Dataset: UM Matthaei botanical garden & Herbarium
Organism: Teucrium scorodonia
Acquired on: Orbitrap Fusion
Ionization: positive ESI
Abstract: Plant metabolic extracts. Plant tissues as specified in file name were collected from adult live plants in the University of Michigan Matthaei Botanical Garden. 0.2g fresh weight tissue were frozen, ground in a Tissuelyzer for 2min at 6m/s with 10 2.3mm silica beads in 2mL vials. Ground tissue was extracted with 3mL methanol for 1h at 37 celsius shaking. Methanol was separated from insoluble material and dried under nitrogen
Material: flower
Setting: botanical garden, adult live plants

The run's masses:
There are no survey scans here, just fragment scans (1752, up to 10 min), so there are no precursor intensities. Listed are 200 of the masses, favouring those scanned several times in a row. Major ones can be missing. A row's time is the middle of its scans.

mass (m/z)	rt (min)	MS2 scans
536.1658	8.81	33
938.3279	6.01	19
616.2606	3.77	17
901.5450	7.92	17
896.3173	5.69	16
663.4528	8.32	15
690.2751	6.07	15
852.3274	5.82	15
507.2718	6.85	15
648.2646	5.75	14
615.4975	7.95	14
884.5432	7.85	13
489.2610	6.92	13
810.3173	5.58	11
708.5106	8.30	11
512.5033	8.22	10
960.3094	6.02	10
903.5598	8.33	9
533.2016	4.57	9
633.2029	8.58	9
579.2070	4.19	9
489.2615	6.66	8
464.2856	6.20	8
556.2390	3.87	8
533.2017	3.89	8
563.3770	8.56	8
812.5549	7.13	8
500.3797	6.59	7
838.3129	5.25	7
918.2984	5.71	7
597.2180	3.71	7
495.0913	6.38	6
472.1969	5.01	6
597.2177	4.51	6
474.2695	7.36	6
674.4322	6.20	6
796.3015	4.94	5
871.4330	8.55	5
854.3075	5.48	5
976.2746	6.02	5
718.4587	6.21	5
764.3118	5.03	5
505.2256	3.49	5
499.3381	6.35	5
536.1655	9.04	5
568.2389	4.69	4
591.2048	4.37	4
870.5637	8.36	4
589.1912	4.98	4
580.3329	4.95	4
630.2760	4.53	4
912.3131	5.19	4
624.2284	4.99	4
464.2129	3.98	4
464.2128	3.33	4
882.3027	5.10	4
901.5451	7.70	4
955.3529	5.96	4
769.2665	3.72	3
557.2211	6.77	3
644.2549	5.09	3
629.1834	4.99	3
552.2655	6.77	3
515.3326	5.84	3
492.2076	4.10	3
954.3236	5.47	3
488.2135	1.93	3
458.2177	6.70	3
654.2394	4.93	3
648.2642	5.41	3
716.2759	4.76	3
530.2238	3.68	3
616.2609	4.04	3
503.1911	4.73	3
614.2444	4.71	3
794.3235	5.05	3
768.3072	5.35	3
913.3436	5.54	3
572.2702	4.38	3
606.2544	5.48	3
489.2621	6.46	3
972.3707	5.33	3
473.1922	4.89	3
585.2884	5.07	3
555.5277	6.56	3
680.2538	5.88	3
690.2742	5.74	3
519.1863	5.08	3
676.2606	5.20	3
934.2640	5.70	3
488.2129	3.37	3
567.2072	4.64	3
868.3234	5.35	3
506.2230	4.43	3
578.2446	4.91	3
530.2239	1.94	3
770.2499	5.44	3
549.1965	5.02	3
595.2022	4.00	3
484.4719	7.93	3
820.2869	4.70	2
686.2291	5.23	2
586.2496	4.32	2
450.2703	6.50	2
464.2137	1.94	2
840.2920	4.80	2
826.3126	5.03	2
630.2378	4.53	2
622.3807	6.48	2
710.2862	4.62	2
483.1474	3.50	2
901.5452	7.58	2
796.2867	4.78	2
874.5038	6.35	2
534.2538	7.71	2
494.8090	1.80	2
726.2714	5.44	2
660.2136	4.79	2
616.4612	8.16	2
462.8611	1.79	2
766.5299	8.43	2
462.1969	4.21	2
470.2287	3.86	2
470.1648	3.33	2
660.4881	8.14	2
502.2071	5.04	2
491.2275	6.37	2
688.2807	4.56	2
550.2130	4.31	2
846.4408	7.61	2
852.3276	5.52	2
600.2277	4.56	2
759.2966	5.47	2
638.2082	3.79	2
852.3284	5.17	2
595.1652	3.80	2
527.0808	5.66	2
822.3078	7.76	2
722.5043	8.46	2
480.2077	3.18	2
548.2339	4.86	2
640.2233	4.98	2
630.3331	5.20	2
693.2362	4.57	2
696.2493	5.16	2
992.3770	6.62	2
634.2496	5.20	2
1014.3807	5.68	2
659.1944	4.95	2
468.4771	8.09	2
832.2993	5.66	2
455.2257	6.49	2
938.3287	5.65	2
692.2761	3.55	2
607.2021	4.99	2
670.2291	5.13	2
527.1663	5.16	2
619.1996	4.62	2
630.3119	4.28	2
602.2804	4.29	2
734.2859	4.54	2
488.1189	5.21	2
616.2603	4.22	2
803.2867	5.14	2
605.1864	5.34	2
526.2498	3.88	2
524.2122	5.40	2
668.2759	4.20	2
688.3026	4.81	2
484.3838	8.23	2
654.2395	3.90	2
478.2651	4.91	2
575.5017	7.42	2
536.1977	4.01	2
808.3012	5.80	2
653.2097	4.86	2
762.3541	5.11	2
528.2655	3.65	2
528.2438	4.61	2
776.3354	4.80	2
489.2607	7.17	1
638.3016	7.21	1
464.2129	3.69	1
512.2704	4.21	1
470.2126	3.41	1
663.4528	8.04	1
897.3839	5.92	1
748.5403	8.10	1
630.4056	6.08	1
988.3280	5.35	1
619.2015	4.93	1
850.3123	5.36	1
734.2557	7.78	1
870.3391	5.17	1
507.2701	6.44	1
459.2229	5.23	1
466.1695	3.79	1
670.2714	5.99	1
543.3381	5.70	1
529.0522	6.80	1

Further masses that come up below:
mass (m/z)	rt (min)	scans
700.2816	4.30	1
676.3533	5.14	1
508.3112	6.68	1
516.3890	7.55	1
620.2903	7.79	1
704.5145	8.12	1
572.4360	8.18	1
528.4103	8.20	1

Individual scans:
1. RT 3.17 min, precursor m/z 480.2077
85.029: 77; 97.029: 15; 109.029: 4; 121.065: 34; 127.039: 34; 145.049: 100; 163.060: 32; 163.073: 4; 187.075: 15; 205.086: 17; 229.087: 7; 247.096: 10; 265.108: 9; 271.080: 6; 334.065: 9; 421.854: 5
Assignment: [M+NH4]+ of C20H30O12; a weak lead is OCC1OC(OCCc2ccc(OC3OC(CO)C(O)C(O)C3O)cc2)C(O)C(O)C1O or something close to it.
Peak assignments:
  m/z 85.029 C4H5O2+
  m/z 97.029 C5H5O2+
  m/z 109.029 C6H5O2+
  m/z 121.065 C8H9O+
  m/z 127.039 C6H7O3+
  m/z 145.049 C6H9O4+
  m/z 163.060 C6H11O5+
  m/z 187.075 C12H11O2+
  m/z 205.086 C12H13O3+
  m/z 229.087 C14H13O3+
  m/z 247.096 C14H15O4+

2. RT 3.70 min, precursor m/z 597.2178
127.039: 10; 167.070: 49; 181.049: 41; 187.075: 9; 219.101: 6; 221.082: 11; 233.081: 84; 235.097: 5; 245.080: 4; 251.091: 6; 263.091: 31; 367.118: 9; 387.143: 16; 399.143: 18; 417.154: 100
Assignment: [M+H]+ of C28H36O14; a weak lead is COc1cc(C(=O)C2COC(c3cc(OC)c(OC4OC(CO)C(O)C(O)C4O)c(OC)c3)C2CO)cc(OC)c1O or something close to it.
Peak assignments:
  m/z 127.039 C6H7O3+
  m/z 167.070 C9H11O3+
  m/z 181.049 C9H9O4+
  m/z 187.075 C12H11O2+
  m/z 219.101 C13H15O3+
  m/z 221.082 C12H13O4+
  m/z 233.081 C13H13O4+
  m/z 235.097 C13H15O4+
  m/z 245.080 C14H13O4+
  m/z 251.091 C13H15O5+
  m/z 263.091 C14H15O5+
  m/z 387.143 C21H23O7+
  m/z 399.143 C22H23O7+ (C6H14O7 lost)
  m/z 417.154 C22H25O8+ (C6H12O6 lost)

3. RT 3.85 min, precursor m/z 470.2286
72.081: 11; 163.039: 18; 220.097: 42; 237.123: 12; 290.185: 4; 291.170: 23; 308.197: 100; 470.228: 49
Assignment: [M+H]+ of C25H31N3O6; a weak lead is NCCCN(CCCCNC(=O)C=Cc1ccc(O)c(O)c1)C(=O)C=Cc1ccc(O)c(O)c1 or something close to it.
Peak assignments:
  m/z 72.081 C4H10N+
  m/z 163.039 C9H7O3+
  m/z 220.097 C12H14NO3+
  m/z 237.123 C12H17N2O3+
  m/z 291.170 C16H23N2O3+ (C9H9NO3 lost)
  m/z 308.197 C16H26N3O3+ (C9H6O3 lost)
  m/z 470.228 C25H32N3O6+ precursor

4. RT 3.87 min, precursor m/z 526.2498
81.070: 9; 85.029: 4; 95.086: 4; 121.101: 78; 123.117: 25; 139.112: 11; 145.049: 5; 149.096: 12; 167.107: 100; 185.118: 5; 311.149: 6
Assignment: [M+NH4]+ of C22H36O13; a weak lead is CC(=CCOC1OC(CO)C(O)C(O)C1O)CCC=C(C)C(=O)OC1OC(CO)C(O)C(O)C1O or something close to it.
Structure candidates for C22H36O13 [M+NH4]+, most likely first:
  CC(=CCOC1OC(CO)C(O)C(O)C1O)CCC=C(C)C(=O)OC1OC(CO)C(O)C(O)C1O 20%
  6-O-Oleuropeoylsucrose, CC(C)(O)C1CC=C(C(=O)OCC2OC(OC3(CO)OC(CO)C(O)C3O)C(O)C(O)C2O)CC1 3%
  none of these 77%
Peak assignments:
  m/z 81.070 C6H9+
  m/z 85.029 C4H5O2+
  m/z 95.086 C7H11+
  m/z 121.101 C9H13+
  m/z 123.117 C9H15+
  m/z 139.112 C9H15O+
  m/z 145.049 C6H9O4+
  m/z 149.096 C10H13O+
  m/z 167.107 C10H15O2+
  m/z 185.118 C10H17O3+

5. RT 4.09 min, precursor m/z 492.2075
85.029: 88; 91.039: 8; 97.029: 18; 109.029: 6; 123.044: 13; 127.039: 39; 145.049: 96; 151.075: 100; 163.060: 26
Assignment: [M+NH4]+ of C21H30O12; probably C=CCc1ccc(OC2OC(COC3OC(CO)C(O)C(O)C3O)C(O)C(O)C2O)c(O)c1 or a near isomer.
Peak assignments:
  m/z 85.029 C4H5O2+
  m/z 91.039 C3H7O3+
  m/z 97.029 C5H5O2+
  m/z 109.029 C6H5O2+
  m/z 123.044 C7H7O2+
  m/z 127.039 C6H7O3+
  m/z 145.049 C6H9O4+
  m/z 151.075 C9H11O2+
  m/z 163.060 C6H11O5+

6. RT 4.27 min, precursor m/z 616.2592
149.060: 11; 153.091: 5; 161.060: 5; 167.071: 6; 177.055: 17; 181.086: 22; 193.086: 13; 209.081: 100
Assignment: [M+NH4]+ of C28H38O14; a weak lead is COc1cc(C=CCO)cc(OC)c1OC(CO)C(O)c1cc(OC)c(OC2OC(CO)C(O)C(O)C2O)c(OC)c1 or something close to it.
Structure candidates for C28H38O14 [M+NH4]+, most likely first:
  COc1cc(C=CCO)cc(OC)c1OC(CO)C(O)c1cc(OC)c(OC2OC(CO)C(O)C(O)C2O)c(OC)c1 11%
  COc1cc(C(O)C(COC2OC(CO)C(O)C(O)C2O)Oc2c(OC)cc(C=CCO)cc2OC)cc(OC)c1O 9%
  COc1cc(C(O)C(CO)Oc2c(OC)cc(C=CCOC3OC(CO)C(O)C(O)C3O)cc2OC)cc(OC)c1O 4%
  COc1cc(C(O)C(COC2C(O)OC(CO)C(O)C2O)Oc2c(OC)cc(C=CCO)cc2OC)cc(OC)c1O 3%
  none of these 73%
Peak assignments:
  m/z 149.060 C9H9O2+
  m/z 153.091 C9H13O2+
  m/z 161.060 C10H9O2+
  m/z 167.071 C9H11O3+
  m/z 177.055 C10H9O3+
  m/z 181.086 C10H13O3+
  m/z 193.086 C11H13O3+
  m/z 209.081 C11H13O4+

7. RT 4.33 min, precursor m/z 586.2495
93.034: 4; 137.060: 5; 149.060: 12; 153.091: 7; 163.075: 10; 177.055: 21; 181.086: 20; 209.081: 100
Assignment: [M+NH4]+ of C27H36O13; a weak lead is Citrusin B, COc1cc(C(O)C(CO)Oc2c(OC)cc(C=CCO)cc2OC)ccc1OC1OC(CO)C(O)C(O)C1O or something close to it.
Structure candidates for C27H36O13 [M+NH4]+, most likely first:
  Citrusin B, COc1cc(C(O)C(CO)Oc2c(OC)cc(C=CCO)cc2OC)ccc1OC1OC(CO)C(O)C(O)C1O 30%
  Guaiacylglycerol beta-sinapyl ether 7-O-glucoside, COc1cc(C(OC2OC(CO)C(O)C(O)C2O)C(CO)Oc2c(OC)cc(C=CCO)cc2OC)ccc1O 11%
  COc1cc(C(O)C(CO)Oc2c(OC)cc(C=CCOC3OC(CO)C(O)C(O)C3O)cc2OC)ccc1O 3%
  none of these 56%
Peak assignments:
  m/z 93.034 C6H5O+
  m/z 137.060 C8H9O2+
  m/z 149.060 C9H9O2+
  m/z 153.091 C9H13O2+
  m/z 163.075 C10H11O2+
  m/z 177.055 C10H9O3+
  m/z 181.086 C10H13O3+
  m/z 209.081 C11H13O4+

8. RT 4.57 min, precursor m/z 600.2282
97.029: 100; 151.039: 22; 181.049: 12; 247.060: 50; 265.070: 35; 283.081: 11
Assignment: [M+NH4]+ of C27H34O14; a weak lead is COc1cc(C(=O)OCC2(O)COC(OC3C(OCCc4ccc(O)cc4)OC(CO)C(O)C3O)C2O)ccc1O or something close to it. Class: Tannins.
Structure candidates for C27H34O14 [M+NH4]+, most likely first:
  COc1cc(C(=O)OCC2(O)COC(OC3C(OCCc4ccc(O)cc4)OC(CO)C(O)C3O)C2O)ccc1O 34%
  COc1cc(C(=O)OCC2(O)COC(OCC3OC(OCCc4ccc(O)cc4)C(O)C(O)C3O)C2O)ccc1O (in silico) 6%
  none of these 60%
Peak assignments:
  m/z 97.029 C5H5O2+
  m/z 151.039 C8H7O3+
  m/z 181.049 C9H9O4+
  m/z 247.060 C13H11O5+
  m/z 265.070 C13H13O6+
  m/z 283.081 C13H15O7+

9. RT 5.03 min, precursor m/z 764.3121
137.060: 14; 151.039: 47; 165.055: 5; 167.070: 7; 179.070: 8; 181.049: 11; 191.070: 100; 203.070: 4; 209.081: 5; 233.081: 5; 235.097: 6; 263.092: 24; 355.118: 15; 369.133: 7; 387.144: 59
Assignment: [M+NH4]+ of C37H46O16; a weak lead is COc1cc(C2OC(c3cc(OC)c(OC(CO)C(O)c4ccc(OC5OC(CO)C(O)C(O)C5O)c(OC)c4)c(OC)c3)C3COCC23)ccc1O or something close to it. Class: Lignan glycosides.
Peak assignments:
  m/z 137.060 C8H9O2+
  m/z 151.039 C8H7O3+
  m/z 165.055 C9H9O3+
  m/z 167.070 C9H11O3+
  m/z 179.070 C10H11O3+
  m/z 181.049 C9H9O4+
  m/z 191.070 C11H11O3+
  m/z 203.070 C12H11O3+
  m/z 209.081 C11H13O4+
  m/z 233.081 C13H13O4+
  m/z 235.097 C13H15O4+
  m/z 263.092 C14H15O5+
  m/z 355.118 C20H19O6+
  m/z 369.133 C21H21O6+
  m/z 387.144 C21H23O7+

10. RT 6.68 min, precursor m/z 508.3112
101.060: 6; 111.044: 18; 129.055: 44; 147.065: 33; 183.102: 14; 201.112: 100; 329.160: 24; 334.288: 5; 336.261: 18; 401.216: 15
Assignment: [M+NH4]+ of C24H42O10, probably O=C(CCCCC(=O)OCCCCOC(=O)CCCCC(=O)OCCCCO)OCCCCO. Class: Carboxylic acids and derivatives.
Structure candidates for C24H42O10 [M+NH4]+, most likely first:
  O=C(CCCCC(=O)OCCCCOC(=O)CCCCC(=O)OCCCCO)OCCCCO 76%
  none of these 24%
Peak assignments:
  m/z 101.060 C5H9O2+
  m/z 111.044 C6H7O2+
  m/z 129.055 C6H9O3+
  m/z 147.065 C6H11O4+
  m/z 183.102 C10H15O3+
  m/z 201.112 C10H17O4+ (piece *C(=O)CCCCC(=O)OCCCCO)

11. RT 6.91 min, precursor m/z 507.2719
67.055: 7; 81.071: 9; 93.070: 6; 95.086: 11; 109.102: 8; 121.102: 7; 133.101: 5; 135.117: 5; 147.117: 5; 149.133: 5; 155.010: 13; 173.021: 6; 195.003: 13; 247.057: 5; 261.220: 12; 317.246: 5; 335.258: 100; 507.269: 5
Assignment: Probably LPG 18:3, C24H43O9P, as [M+H]+.
Peak assignments:
  m/z 67.055 C5H7+
  m/z 81.071 C6H9+
  m/z 93.070 C7H9+
  m/z 95.086 C7H11+
  m/z 109.102 C8H13+
  m/z 121.102 C9H13+
  m/z 133.101 C10H13+
  m/z 135.117 C10H15+
  m/z 147.117 C11H15+
  m/z 149.133 C11H17+
  m/z 155.010 C3H8O5P+
  m/z 173.021 C3H10O6P+
  m/z 247.057 C6H16O8P+
  m/z 261.220 C18H29O+
  m/z 317.246 C21H33O2+
  m/z 335.258 C21H35O3+ (C3H9O6P lost)
  m/z 507.269 C24H44O9P+ precursor

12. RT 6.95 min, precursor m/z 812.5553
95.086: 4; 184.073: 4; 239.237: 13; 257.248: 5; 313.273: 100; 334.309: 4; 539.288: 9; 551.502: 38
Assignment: Fragments are those of a sulfoquinovosyldiacylglycerol. Mass fits SQDG 16:0_16:0, C41H78O12S, as [M+NH4]+. Branching and the place of the chain on the backbone are not determined.
Peak assignments:
  m/z 95.086 C7H11+
  m/z 239.237 C16H31O+
  m/z 257.248 C16H33O2+
  m/z 313.273 C19H37O3+
  m/z 334.309 C22H40NO+
  m/z 539.288 C25H47O10S+
  m/z 551.502 C35H67O4+

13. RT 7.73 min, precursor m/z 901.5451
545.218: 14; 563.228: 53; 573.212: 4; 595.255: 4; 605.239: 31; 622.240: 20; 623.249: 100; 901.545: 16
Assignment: [M+H]+ of C55H72N4O7; a weak lead is C=CC1=C(C)C2=NC1=CC1=NC(=C(CC)C1=CO)C=c1[nH]c3c(c1C)C(=O)C(O)(C(=O)OC)C=3C1=NC(=C2)C(C)C1CCC(=O)OCC=C(C)CCCC(C)CCCC(C)CCCC(C)C or something close to it.
Peak assignments:
  m/z 545.218 C33H29N4O4+
  m/z 563.228 C33H31N4O5+
  m/z 573.212 C34H29N4O5+
  m/z 595.255 C34H35N4O6+
  m/z 605.239 C35H33N4O6+
  m/z 622.240 C35H34N4O7+•
  m/z 623.249 C35H35N4O7+
  m/z 901.545 C55H73N4O7+ precursor

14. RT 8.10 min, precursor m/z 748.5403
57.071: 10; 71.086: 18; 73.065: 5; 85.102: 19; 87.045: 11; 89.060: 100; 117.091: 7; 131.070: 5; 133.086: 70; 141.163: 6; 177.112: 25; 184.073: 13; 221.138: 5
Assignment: [M+NH4]+ of C36H74O14; a weak lead is CCCCCCCCCCOCCOCCOCCOCCOCCOCCOCCOCCOCCOCCOCCOCCOCCO or something close to it.
Peak assignments:
  m/z 57.071 C4H9+
  m/z 71.086 C5H11+
  m/z 73.065 C4H9O+
  m/z 85.102 C6H13+
  m/z 87.045 C4H7O2+
  m/z 89.060 C4H9O2+
  m/z 117.091 C6H13O2+
  m/z 131.070 C6H11O3+
  m/z 133.086 C6H13O3+
  m/z 141.163 C10H21+
  m/z 177.112 C8H17O4+
  m/z 221.138 C10H21O5+

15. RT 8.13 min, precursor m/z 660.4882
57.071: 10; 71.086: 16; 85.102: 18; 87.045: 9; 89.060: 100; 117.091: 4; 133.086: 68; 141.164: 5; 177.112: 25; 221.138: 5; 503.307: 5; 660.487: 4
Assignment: [M+NH4]+ of C32H66O12; a weak lead is CCCCCCCCCCOCCOCCOCCOCCOCCOCCOCCOCCOCCOCCOCCO or something close to it.
Peak assignments:
  m/z 57.071 C4H9+
  m/z 71.086 C5H11+
  m/z 85.102 C6H13+
  m/z 87.045 C4H7O2+
  m/z 89.060 C4H9O2+
  m/z 117.091 C6H13O2+
  m/z 133.086 C6H13O3+
  m/z 141.164 C10H21+
  m/z 177.112 C8H17O4+
  m/z 221.138 C10H21O5+
  m/z 503.307 C22H47O12+ (C10H23N lost)
  m/z 660.487 C32H70NO12+ precursor

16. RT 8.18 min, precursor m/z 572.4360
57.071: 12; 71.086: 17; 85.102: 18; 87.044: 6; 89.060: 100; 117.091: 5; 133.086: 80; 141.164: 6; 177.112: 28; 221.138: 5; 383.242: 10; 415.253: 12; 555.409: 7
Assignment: [M+NH4]+ of C28H58O10; a weak lead is CCCCCCCCCCOCCOCCOCCOCCOCCOCCOCCOCCOCCO or something close to it.
Peak assignments:
  m/z 57.071 C4H9+
  m/z 71.086 C5H11+
  m/z 85.102 C6H13+
  m/z 87.044 C4H7O2+
  m/z 89.060 C4H9O2+
  m/z 117.091 C6H13O2+
  m/z 133.086 C6H13O3+
  m/z 141.164 C10H21+
  m/z 177.112 C8H17O4+
  m/z 221.138 C10H21O5+
  m/z 415.253 C18H39O10+ (C10H23N lost)
  m/z 555.409 C28H59O10+ (NH3 lost)

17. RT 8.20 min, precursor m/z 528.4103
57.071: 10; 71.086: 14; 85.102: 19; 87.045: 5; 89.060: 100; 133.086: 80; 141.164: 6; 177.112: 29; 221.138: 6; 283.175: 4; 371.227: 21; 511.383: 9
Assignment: [M+NH4]+ of C26H54O9; probably CCCCCCCCCCOCCOCCOCCOCCOCCOCCOCCOCCO or a near isomer. Class: Organooxygen compounds.
Peak assignments:
  m/z 57.071 C4H9+
  m/z 71.086 C5H11+
  m/z 85.102 C6H13+
  m/z 87.045 C4H7O2+
  m/z 89.060 C4H9O2+
  m/z 133.086 C6H13O3+
  m/z 141.164 C10H21+
  m/z 177.112 C8H17O4+
  m/z 221.138 C10H21O5+
  m/z 283.175 C12H27O7+
  m/z 371.227 C16H35O9+ (C10H23N lost)
  m/z 511.383 C26H55O9+ (NH3 lost)

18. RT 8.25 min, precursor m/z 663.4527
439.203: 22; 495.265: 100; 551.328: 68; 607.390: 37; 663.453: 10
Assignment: [M+H]+, C42H63O4P, c1cc(OP(=O)(Oc2ccc(C(C)(C)C)cc2C(C)(C)C)Oc2ccc(C(C)(C)C)cc2C(C)(C)C)c(C(C)(C)C)cc1C(C)(C)C, Tris(2,4-di-tert-butylphenyl)phosphate [level 2].
Peak assignments:
  m/z 439.203 C26H32O4P+
  m/z 495.265 C30H40O4P+ (C12H24 lost)
  m/z 551.328 C34H48O4P+ (C8H16 lost)
  m/z 607.390 C38H56O4P+ (C4H8 lost)
  m/z 663.453 C42H64O4P+ precursor

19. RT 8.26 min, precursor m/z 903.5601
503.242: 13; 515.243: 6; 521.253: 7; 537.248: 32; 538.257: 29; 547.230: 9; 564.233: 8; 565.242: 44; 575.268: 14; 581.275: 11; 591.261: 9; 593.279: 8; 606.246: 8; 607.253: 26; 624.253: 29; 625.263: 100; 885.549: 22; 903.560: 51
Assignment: [M+H]+ of C55H74N4O7; a weak lead is C=Cc1c(C)c2cc3nc(c4c5nc(cc6[nH]c(cc1[nH]2)c(C)c6CC)C(C)=C5C(=O)OC4(O)C(=O)OC)C(CCC(=O)OCC=C(C)CCCC(C)CCCC(C)CCCC(C)C)C3C or something close to it.
Peak assignments:
  m/z 537.248 C32H33N4O4+
  m/z 575.268 C35H35N4O4+
  m/z 581.275 C34H37N4O5+
  m/z 591.261 C35H35N4O5+
  m/z 593.279 C35H37N4O5+
  m/z 606.246 C37H36NO7+
  m/z 607.253 C35H35N4O6+
  m/z 625.263 C35H37N4O7+
  m/z 885.549 C55H73N4O6+ (H2O lost)
  m/z 903.560 C55H75N4O7+ precursor

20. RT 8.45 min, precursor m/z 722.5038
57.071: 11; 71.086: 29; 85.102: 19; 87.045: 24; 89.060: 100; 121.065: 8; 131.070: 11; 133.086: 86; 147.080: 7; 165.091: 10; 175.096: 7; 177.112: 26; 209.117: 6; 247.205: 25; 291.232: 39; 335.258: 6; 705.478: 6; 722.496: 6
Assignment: [M+NH4]+ of C37H68O12; a weak lead is CCCCCCCCCc1ccc(OCCOCCOCCOCCOCCOCCOCCOCCOCCOCCOCCO)cc1 or something close to it.
Structure candidates for C37H68O12 [M+NH4]+, most likely first:
  CCCCCCCCCc1ccc(OCCOCCOCCOCCOCCOCCOCCOCCOCCOCCOCCO)cc1 37%
  CCCCCCC(C)(C)c1ccc(OCCOCCOCCOCCOCCOCCOCCOCCOCCOCCOCCO)cc1 11%
  CCC(C)CCC(CC)c1ccc(OCCOCCOCCOCCOCCOCCOCCOCCOCCOCCOCCO)cc1 6%
  none of these 46%
Peak assignments:
  m/z 57.071 C4H9+
  m/z 71.086 C5H11+
  m/z 85.102 C6H13+
  m/z 87.045 C4H7O2+
  m/z 89.060 C4H9O2+
  m/z 121.065 C8H9O+
  m/z 131.070 C6H11O3+
  m/z 133.086 C6H13O3+
  m/z 147.080 C10H11O+
  m/z 165.091 C10H13O2+
  m/z 175.096 C8H15O4+
  m/z 177.112 C8H17O4+
  m/z 209.117 C12H17O3+
  m/z 247.205 C17H27O+
  m/z 291.232 C19H31O2+
  m/z 335.258 C21H35O3+
  m/z 705.478 C37H69O12+ (NH3 lost)

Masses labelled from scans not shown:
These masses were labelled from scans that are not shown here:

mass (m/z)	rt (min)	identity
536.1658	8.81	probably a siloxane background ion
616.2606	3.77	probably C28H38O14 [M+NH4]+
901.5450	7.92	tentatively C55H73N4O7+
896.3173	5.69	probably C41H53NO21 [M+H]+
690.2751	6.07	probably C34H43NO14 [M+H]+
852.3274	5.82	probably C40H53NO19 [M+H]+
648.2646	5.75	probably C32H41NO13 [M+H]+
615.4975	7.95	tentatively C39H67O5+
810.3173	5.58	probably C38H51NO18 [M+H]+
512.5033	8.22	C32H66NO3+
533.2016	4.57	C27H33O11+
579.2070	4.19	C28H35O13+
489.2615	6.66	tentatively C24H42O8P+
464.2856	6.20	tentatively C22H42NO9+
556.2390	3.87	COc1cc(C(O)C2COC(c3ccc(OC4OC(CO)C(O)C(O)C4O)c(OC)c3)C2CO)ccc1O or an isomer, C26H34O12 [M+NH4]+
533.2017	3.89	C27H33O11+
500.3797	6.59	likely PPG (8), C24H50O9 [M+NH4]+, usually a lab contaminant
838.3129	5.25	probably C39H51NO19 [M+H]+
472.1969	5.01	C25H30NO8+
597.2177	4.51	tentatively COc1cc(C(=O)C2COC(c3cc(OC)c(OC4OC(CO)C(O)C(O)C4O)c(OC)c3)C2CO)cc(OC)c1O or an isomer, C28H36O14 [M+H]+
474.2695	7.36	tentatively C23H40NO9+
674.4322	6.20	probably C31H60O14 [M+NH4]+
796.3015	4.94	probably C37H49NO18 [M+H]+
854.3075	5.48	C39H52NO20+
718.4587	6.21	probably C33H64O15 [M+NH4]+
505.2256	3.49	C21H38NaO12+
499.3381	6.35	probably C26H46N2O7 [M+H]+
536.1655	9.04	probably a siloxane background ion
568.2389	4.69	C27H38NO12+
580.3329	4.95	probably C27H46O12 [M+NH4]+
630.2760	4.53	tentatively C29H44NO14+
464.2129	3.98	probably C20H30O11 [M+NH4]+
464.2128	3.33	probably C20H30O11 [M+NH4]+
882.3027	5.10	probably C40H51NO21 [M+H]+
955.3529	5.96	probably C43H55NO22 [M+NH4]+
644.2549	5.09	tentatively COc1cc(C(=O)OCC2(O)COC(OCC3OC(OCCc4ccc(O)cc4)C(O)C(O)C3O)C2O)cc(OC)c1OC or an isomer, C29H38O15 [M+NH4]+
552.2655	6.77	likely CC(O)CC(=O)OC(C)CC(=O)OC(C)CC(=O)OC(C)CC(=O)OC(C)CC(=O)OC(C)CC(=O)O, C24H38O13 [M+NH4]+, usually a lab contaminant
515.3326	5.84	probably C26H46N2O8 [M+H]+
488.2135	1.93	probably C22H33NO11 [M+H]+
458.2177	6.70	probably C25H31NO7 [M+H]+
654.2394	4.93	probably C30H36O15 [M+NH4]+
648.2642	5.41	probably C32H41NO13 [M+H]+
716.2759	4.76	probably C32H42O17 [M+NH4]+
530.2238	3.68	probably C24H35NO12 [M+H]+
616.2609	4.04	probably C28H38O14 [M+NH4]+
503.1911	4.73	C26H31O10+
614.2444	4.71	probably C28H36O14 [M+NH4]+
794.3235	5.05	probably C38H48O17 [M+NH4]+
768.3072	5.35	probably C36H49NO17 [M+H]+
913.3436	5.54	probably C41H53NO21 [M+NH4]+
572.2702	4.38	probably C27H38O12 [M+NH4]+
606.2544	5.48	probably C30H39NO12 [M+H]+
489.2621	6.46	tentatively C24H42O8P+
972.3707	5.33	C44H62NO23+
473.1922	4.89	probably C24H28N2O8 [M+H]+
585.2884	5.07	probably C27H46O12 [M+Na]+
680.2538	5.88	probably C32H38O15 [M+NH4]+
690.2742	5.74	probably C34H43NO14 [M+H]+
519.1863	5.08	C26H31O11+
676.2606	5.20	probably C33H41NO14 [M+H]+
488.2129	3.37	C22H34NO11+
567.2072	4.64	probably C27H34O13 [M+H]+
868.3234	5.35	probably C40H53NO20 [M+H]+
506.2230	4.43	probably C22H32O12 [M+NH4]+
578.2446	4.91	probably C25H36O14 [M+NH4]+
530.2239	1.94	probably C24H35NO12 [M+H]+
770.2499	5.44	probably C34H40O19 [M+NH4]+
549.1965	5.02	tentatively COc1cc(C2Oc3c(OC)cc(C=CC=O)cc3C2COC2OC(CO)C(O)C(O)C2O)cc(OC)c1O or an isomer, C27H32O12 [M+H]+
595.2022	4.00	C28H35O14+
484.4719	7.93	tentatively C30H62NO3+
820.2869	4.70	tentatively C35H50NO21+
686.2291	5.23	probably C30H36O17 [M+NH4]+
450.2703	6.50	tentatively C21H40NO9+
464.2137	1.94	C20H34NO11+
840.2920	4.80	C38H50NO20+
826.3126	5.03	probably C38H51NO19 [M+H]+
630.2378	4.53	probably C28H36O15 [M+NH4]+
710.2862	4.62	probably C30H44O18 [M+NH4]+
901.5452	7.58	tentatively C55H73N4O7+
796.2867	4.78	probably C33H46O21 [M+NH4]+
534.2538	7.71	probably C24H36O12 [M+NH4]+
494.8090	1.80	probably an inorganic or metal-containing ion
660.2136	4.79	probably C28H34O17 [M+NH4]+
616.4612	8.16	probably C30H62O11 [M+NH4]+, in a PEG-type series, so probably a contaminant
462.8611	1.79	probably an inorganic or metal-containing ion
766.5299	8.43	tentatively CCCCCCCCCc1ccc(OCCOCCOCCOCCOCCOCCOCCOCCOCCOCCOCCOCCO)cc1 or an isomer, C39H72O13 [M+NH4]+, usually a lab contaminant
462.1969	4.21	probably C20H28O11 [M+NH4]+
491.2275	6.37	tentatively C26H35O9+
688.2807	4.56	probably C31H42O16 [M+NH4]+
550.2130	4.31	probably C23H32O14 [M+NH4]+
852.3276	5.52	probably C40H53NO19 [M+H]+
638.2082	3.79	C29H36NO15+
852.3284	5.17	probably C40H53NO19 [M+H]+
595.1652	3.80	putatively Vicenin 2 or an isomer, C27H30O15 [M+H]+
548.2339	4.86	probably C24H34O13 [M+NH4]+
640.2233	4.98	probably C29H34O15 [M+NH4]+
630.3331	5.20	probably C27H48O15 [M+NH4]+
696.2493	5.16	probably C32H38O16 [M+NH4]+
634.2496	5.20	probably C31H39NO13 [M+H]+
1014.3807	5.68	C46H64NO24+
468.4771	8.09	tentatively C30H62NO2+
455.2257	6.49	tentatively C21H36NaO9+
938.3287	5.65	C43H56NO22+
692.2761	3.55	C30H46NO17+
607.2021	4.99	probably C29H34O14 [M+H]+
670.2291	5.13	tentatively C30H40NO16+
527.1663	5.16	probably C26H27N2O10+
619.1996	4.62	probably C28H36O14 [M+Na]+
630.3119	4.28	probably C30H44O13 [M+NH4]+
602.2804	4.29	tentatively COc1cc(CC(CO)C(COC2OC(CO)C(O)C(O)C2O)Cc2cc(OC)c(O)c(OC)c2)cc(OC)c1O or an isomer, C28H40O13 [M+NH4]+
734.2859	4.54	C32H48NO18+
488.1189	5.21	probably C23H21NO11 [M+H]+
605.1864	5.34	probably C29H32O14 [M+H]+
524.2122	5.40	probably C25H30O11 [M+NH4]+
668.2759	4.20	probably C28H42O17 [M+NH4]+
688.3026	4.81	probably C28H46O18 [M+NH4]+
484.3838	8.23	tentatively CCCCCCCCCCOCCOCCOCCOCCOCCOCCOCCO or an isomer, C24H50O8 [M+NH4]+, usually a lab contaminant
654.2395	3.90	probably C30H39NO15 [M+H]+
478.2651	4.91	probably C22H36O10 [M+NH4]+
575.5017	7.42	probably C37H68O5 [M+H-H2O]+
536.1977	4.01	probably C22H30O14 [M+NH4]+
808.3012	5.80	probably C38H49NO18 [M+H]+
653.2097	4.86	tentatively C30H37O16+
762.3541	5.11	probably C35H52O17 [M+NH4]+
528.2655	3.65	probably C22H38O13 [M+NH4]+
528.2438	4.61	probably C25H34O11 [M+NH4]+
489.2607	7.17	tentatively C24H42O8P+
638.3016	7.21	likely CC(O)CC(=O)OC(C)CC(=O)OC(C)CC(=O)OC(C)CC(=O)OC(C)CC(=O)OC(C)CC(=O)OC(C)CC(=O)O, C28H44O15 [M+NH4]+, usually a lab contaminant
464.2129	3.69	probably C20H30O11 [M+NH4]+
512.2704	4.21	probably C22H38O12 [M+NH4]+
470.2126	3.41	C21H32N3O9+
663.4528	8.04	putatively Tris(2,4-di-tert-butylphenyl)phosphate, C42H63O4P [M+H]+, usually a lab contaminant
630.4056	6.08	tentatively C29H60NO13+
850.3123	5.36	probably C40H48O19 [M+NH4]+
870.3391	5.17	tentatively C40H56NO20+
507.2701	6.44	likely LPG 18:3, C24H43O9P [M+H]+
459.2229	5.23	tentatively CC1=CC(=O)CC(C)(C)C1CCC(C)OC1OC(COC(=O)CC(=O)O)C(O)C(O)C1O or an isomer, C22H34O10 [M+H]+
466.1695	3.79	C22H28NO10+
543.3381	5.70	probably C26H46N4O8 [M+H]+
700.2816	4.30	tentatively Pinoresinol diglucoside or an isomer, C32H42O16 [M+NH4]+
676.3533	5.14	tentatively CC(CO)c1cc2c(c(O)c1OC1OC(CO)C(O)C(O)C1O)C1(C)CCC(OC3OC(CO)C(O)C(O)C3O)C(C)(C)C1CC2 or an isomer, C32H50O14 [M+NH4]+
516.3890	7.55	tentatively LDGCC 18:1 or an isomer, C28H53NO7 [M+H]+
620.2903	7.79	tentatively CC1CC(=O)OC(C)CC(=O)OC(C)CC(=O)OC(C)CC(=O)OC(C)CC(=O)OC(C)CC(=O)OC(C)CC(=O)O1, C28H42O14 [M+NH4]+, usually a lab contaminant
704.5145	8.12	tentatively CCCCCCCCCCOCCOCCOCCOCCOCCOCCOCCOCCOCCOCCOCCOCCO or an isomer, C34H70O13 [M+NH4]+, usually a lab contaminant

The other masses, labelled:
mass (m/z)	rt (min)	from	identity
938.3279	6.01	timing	probably [M+H]+ of the molecule that gives 955.3529 (C43H55NO22)
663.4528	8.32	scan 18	putatively Tris(2,4-di-tert-butylphenyl)phosphate, C42H63O4P [M+H]+, usually a lab contaminant
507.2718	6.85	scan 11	likely LPG 18:3, C24H43O9P [M+H]+
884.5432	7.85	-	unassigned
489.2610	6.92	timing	probably [M+H-H2O]+ of the molecule that gives 507.2718 (likely LPG 18:3)
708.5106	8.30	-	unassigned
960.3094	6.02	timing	probably [M+Na]+ of the molecule that gives 955.3529 (C43H55NO22)
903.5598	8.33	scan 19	tentatively C=Cc1c(C)c2cc3nc(c4c5nc(cc6[nH]c(cc1[nH]2)c(C)c6CC)C(C)=C5C(=O)OC4(O)C(=O)OC)C(CCC(=O)OCC=C(C)CCCC(C)CCCC(C)CCCC(C)C)C3C or an isomer, C55H74N4O7 [M+H]+
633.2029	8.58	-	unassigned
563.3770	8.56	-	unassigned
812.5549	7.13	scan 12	SQDG 16:0_16:0, C41H78O12S [M+NH4]+
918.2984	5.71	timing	probably [M+Na]+ of the molecule that gives 896.3173 (C41H53NO21)
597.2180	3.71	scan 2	tentatively COc1cc(C(=O)C2COC(c3cc(OC)c(OC4OC(CO)C(O)C(O)C4O)c(OC)c3)C2CO)cc(OC)c1O or an isomer, C28H36O14 [M+H]+
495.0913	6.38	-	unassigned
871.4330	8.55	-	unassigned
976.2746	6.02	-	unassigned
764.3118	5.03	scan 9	tentatively COc1cc(C2OC(c3cc(OC)c(OC(CO)C(O)c4ccc(OC5OC(CO)C(O)C(O)C5O)c(OC)c4)c(OC)c3)C3COCC23)ccc1O or an isomer, C37H46O16 [M+NH4]+
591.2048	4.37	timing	probably [M+Na]+ of the molecule that gives 586.2496 (tentatively Citrusin B or an isomer)
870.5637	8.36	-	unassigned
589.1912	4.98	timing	probably [M+H-H2O]+ of the molecule that gives 607.2021 (C29H34O14)
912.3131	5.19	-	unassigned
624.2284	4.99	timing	probably [M+NH4]+ of the molecule that gives 607.2021 (C29H34O14)
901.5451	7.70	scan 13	tentatively C=CC1=C(C)C2=NC1=CC1=NC(=C(CC)C1=CO)C=c1[nH]c3c(c1C)C(=O)C(O)(C(=O)OC)C=3C1=NC(=C2)C(C)C1CCC(=O)OCC=C(C)CCCC(C)CCCC(C)CCCC(C)C or an isomer, C55H72N4O7 [M+H]+
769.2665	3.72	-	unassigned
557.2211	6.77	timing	probably [M+Na]+ of the molecule that gives 552.2655 (C24H38O13), usually a lab contaminant
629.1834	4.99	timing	probably [M+Na]+ of the molecule that gives 607.2021 (C29H34O14)
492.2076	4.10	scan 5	likely C=CCc1ccc(OC2OC(COC3OC(CO)C(O)C(O)C3O)C(O)C(O)C2O)c(O)c1 or an isomer, C21H30O12 [M+NH4]+
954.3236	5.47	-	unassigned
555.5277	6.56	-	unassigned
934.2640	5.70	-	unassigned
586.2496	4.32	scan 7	tentatively Citrusin B or an isomer, C27H36O13 [M+NH4]+
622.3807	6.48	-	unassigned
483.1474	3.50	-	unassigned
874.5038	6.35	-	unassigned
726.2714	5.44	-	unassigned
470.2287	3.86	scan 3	tentatively NCCCN(CCCCNC(=O)C=Cc1ccc(O)c(O)c1)C(=O)C=Cc1ccc(O)c(O)c1 or an isomer, C25H31N3O6 [M+H]+
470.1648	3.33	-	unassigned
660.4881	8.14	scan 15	tentatively CCCCCCCCCCOCCOCCOCCOCCOCCOCCOCCOCCOCCOCCOCCO or an isomer, C32H66O12 [M+NH4]+, usually a lab contaminant
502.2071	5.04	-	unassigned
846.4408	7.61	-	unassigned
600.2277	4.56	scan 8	tentatively COc1cc(C(=O)OCC2(O)COC(OC3C(OCCc4ccc(O)cc4)OC(CO)C(O)C3O)C2O)ccc1O or an isomer, C27H34O14 [M+NH4]+
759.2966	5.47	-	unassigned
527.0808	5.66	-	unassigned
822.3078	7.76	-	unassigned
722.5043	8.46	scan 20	tentatively CCCCCCCCCc1ccc(OCCOCCOCCOCCOCCOCCOCCOCCOCCOCCOCCO)cc1 or an isomer, C37H68O12 [M+NH4]+, usually a lab contaminant
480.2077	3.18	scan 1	tentatively OCC1OC(OCCc2ccc(OC3OC(CO)C(O)C(O)C3O)cc2)C(O)C(O)C1O or an isomer, C20H30O12 [M+NH4]+
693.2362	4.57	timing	probably [M+Na]+ of the molecule that gives 688.2807 (C31H42O16)
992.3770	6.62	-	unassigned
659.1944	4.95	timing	probably [M+Na]+ of the molecule that gives 654.2394 (C30H36O15)
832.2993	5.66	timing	probably [M+Na]+ of the molecule that gives 810.3173 (C38H51NO18)
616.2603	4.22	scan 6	tentatively COc1cc(C=CCO)cc(OC)c1OC(CO)C(O)c1cc(OC)c(OC2OC(CO)C(O)C(O)C2O)c(OC)c1 or an isomer, C28H38O14 [M+NH4]+
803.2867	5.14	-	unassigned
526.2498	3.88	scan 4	tentatively CC(=CCOC1OC(CO)C(O)C(O)C1O)CCC=C(C)C(=O)OC1OC(CO)C(O)C(O)C1O or an isomer, C22H36O13 [M+NH4]+
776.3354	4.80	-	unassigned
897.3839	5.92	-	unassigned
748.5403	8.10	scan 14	tentatively CCCCCCCCCCOCCOCCOCCOCCOCCOCCOCCOCCOCCOCCOCCOCCOCCO or an isomer, C36H74O14 [M+NH4]+, usually a lab contaminant
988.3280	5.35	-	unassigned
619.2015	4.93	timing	probably [M+H-H2O]+ of the molecule that gives 654.2394 (C30H36O15)
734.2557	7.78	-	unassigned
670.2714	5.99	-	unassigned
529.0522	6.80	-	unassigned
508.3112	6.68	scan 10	likely O=C(CCCCC(=O)OCCCCOC(=O)CCCCC(=O)OCCCCO)OCCCCO, C24H42O10 [M+NH4]+, usually a lab contaminant
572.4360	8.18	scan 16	tentatively CCCCCCCCCCOCCOCCOCCOCCOCCOCCOCCOCCOCCO or an isomer, C28H58O10 [M+NH4]+, usually a lab contaminant
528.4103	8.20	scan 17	likely CCCCCCCCCCOCCOCCOCCOCCOCCOCCOCCOCCO or an isomer, C26H54O9 [M+NH4]+, usually a lab contaminant

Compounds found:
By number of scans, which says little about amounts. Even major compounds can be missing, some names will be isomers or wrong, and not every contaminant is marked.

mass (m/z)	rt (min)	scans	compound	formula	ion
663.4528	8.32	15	putatively Tris(2,4-di-tert-butylphenyl)phosphate, usually a lab contaminant	C42H63O4P	[M+H]+
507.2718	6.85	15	likely LPG 18:3	C24H43O9P	[M+H]+
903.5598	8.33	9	tentatively C=Cc1c(C)c2cc3nc(c4c5nc(cc6[nH]c(cc1[nH]2)c(C)c6CC)C(C)=C5C(=O)OC4(O)C(=O)OC)C(CCC(=O)OCC=C(C)CCCC(C)CCCC(C)CCCC(C)C)C3C or an isomer	C55H74N4O7	[M+H]+
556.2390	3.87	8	COc1cc(C(O)C2COC(c3ccc(OC4OC(CO)C(O)C(O)C4O)c(OC)c3)C2CO)ccc1O or an isomer	C26H34O12	[M+NH4]+
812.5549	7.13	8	SQDG 16:0_16:0	C41H78O12S	[M+NH4]+
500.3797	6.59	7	likely PPG (8), usually a lab contaminant	C24H50O9	[M+NH4]+
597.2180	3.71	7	tentatively COc1cc(C(=O)C2COC(c3cc(OC)c(OC4OC(CO)C(O)C(O)C4O)c(OC)c3)C2CO)cc(OC)c1O or an isomer	C28H36O14	[M+H]+
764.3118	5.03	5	tentatively COc1cc(C2OC(c3cc(OC)c(OC(CO)C(O)c4ccc(OC5OC(CO)C(O)C(O)C5O)c(OC)c4)c(OC)c3)C3COCC23)ccc1O or an isomer	C37H46O16	[M+NH4]+
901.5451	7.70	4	tentatively C=CC1=C(C)C2=NC1=CC1=NC(=C(CC)C1=CO)C=c1[nH]c3c(c1C)C(=O)C(O)(C(=O)OC)C=3C1=NC(=C2)C(C)C1CCC(=O)OCC=C(C)CCCC(C)CCCC(C)CCCC(C)C or an isomer	C55H72N4O7	[M+H]+
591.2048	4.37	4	tentatively Citrusin B or an isomer	C27H36O13	probably [M+Na]+
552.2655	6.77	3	likely CC(O)CC(=O)OC(C)CC(=O)OC(C)CC(=O)OC(C)CC(=O)OC(C)CC(=O)OC(C)CC(=O)O, usually a lab contaminant	C24H38O13	[M+NH4]+
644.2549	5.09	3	tentatively COc1cc(C(=O)OCC2(O)COC(OCC3OC(OCCc4ccc(O)cc4)C(O)C(O)C3O)C2O)cc(OC)c1OC or an isomer	C29H38O15	[M+NH4]+
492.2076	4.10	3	likely C=CCc1ccc(OC2OC(COC3OC(CO)C(O)C(O)C3O)C(O)C(O)C2O)c(O)c1 or an isomer	C21H30O12	[M+NH4]+
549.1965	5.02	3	tentatively COc1cc(C2Oc3c(OC)cc(C=CC=O)cc3C2COC2OC(CO)C(O)C(O)C2O)cc(OC)c1O or an isomer	C27H32O12	[M+H]+
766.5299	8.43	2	tentatively CCCCCCCCCc1ccc(OCCOCCOCCOCCOCCOCCOCCOCCOCCOCCOCCOCCO)cc1 or an isomer, usually a lab contaminant	C39H72O13	[M+NH4]+
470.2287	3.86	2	tentatively NCCCN(CCCCNC(=O)C=Cc1ccc(O)c(O)c1)C(=O)C=Cc1ccc(O)c(O)c1 or an isomer	C25H31N3O6	[M+H]+
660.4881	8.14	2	tentatively CCCCCCCCCCOCCOCCOCCOCCOCCOCCOCCOCCOCCOCCOCCO or an isomer, usually a lab contaminant	C32H66O12	[M+NH4]+
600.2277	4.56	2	tentatively COc1cc(C(=O)OCC2(O)COC(OC3C(OCCc4ccc(O)cc4)OC(CO)C(O)C3O)C2O)ccc1O or an isomer	C27H34O14	[M+NH4]+
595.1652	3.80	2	putatively Vicenin 2 or an isomer	C27H30O15	[M+H]+
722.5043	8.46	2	tentatively CCCCCCCCCc1ccc(OCCOCCOCCOCCOCCOCCOCCOCCOCCOCCOCCO)cc1 or an isomer, usually a lab contaminant	C37H68O12	[M+NH4]+
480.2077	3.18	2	tentatively OCC1OC(OCCc2ccc(OC3OC(CO)C(O)C(O)C3O)cc2)C(O)C(O)C1O or an isomer	C20H30O12	[M+NH4]+
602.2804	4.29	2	tentatively COc1cc(CC(CO)C(COC2OC(CO)C(O)C(O)C2O)Cc2cc(OC)c(O)c(OC)c2)cc(OC)c1O or an isomer	C28H40O13	[M+NH4]+
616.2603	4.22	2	tentatively COc1cc(C=CCO)cc(OC)c1OC(CO)C(O)c1cc(OC)c(OC2OC(CO)C(O)C(O)C2O)c(OC)c1 or an isomer	C28H38O14	[M+NH4]+
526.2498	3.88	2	tentatively CC(=CCOC1OC(CO)C(O)C(O)C1O)CCC=C(C)C(=O)OC1OC(CO)C(O)C(O)C1O or an isomer	C22H36O13	[M+NH4]+
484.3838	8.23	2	tentatively CCCCCCCCCCOCCOCCOCCOCCOCCOCCOCCO or an isomer, usually a lab contaminant	C24H50O8	[M+NH4]+
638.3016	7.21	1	likely CC(O)CC(=O)OC(C)CC(=O)OC(C)CC(=O)OC(C)CC(=O)OC(C)CC(=O)OC(C)CC(=O)OC(C)CC(=O)O, usually a lab contaminant	C28H44O15	[M+NH4]+
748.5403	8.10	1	tentatively CCCCCCCCCCOCCOCCOCCOCCOCCOCCOCCOCCOCCOCCOCCOCCOCCO or an isomer, usually a lab contaminant	C36H74O14	[M+NH4]+
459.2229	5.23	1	tentatively CC1=CC(=O)CC(C)(C)C1CCC(C)OC1OC(COC(=O)CC(=O)O)C(O)C(O)C1O or an isomer	C22H34O10	[M+H]+
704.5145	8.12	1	tentatively CCCCCCCCCCOCCOCCOCCOCCOCCOCCOCCOCCOCCOCCOCCOCCO or an isomer, usually a lab contaminant	C34H70O13	[M+NH4]+
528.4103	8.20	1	likely CCCCCCCCCCOCCOCCOCCOCCOCCOCCOCCOCCO or an isomer, usually a lab contaminant	C26H54O9	[M+NH4]+
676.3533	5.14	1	tentatively CC(CO)c1cc2c(c(O)c1OC1OC(CO)C(O)C(O)C1O)C1(C)CCC(OC3OC(CO)C(O)C(O)C3O)C(C)(C)C1CC2 or an isomer	C32H50O14	[M+NH4]+
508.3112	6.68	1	likely O=C(CCCCC(=O)OCCCCOC(=O)CCCCC(=O)OCCCCO)OCCCCO, usually a lab contaminant	C24H42O10	[M+NH4]+
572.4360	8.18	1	tentatively CCCCCCCCCCOCCOCCOCCOCCOCCOCCOCCOCCOCCO or an isomer, usually a lab contaminant	C28H58O10	[M+NH4]+
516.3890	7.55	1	tentatively LDGCC 18:1 or an isomer	C28H53NO7	[M+H]+
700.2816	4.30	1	tentatively Pinoresinol diglucoside or an isomer	C32H42O16	[M+NH4]+
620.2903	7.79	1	tentatively CC1CC(=O)OC(C)CC(=O)OC(C)CC(=O)OC(C)CC(=O)OC(C)CC(=O)OC(C)CC(=O)OC(C)CC(=O)O1, usually a lab contaminant	C28H42O14	[M+NH4]+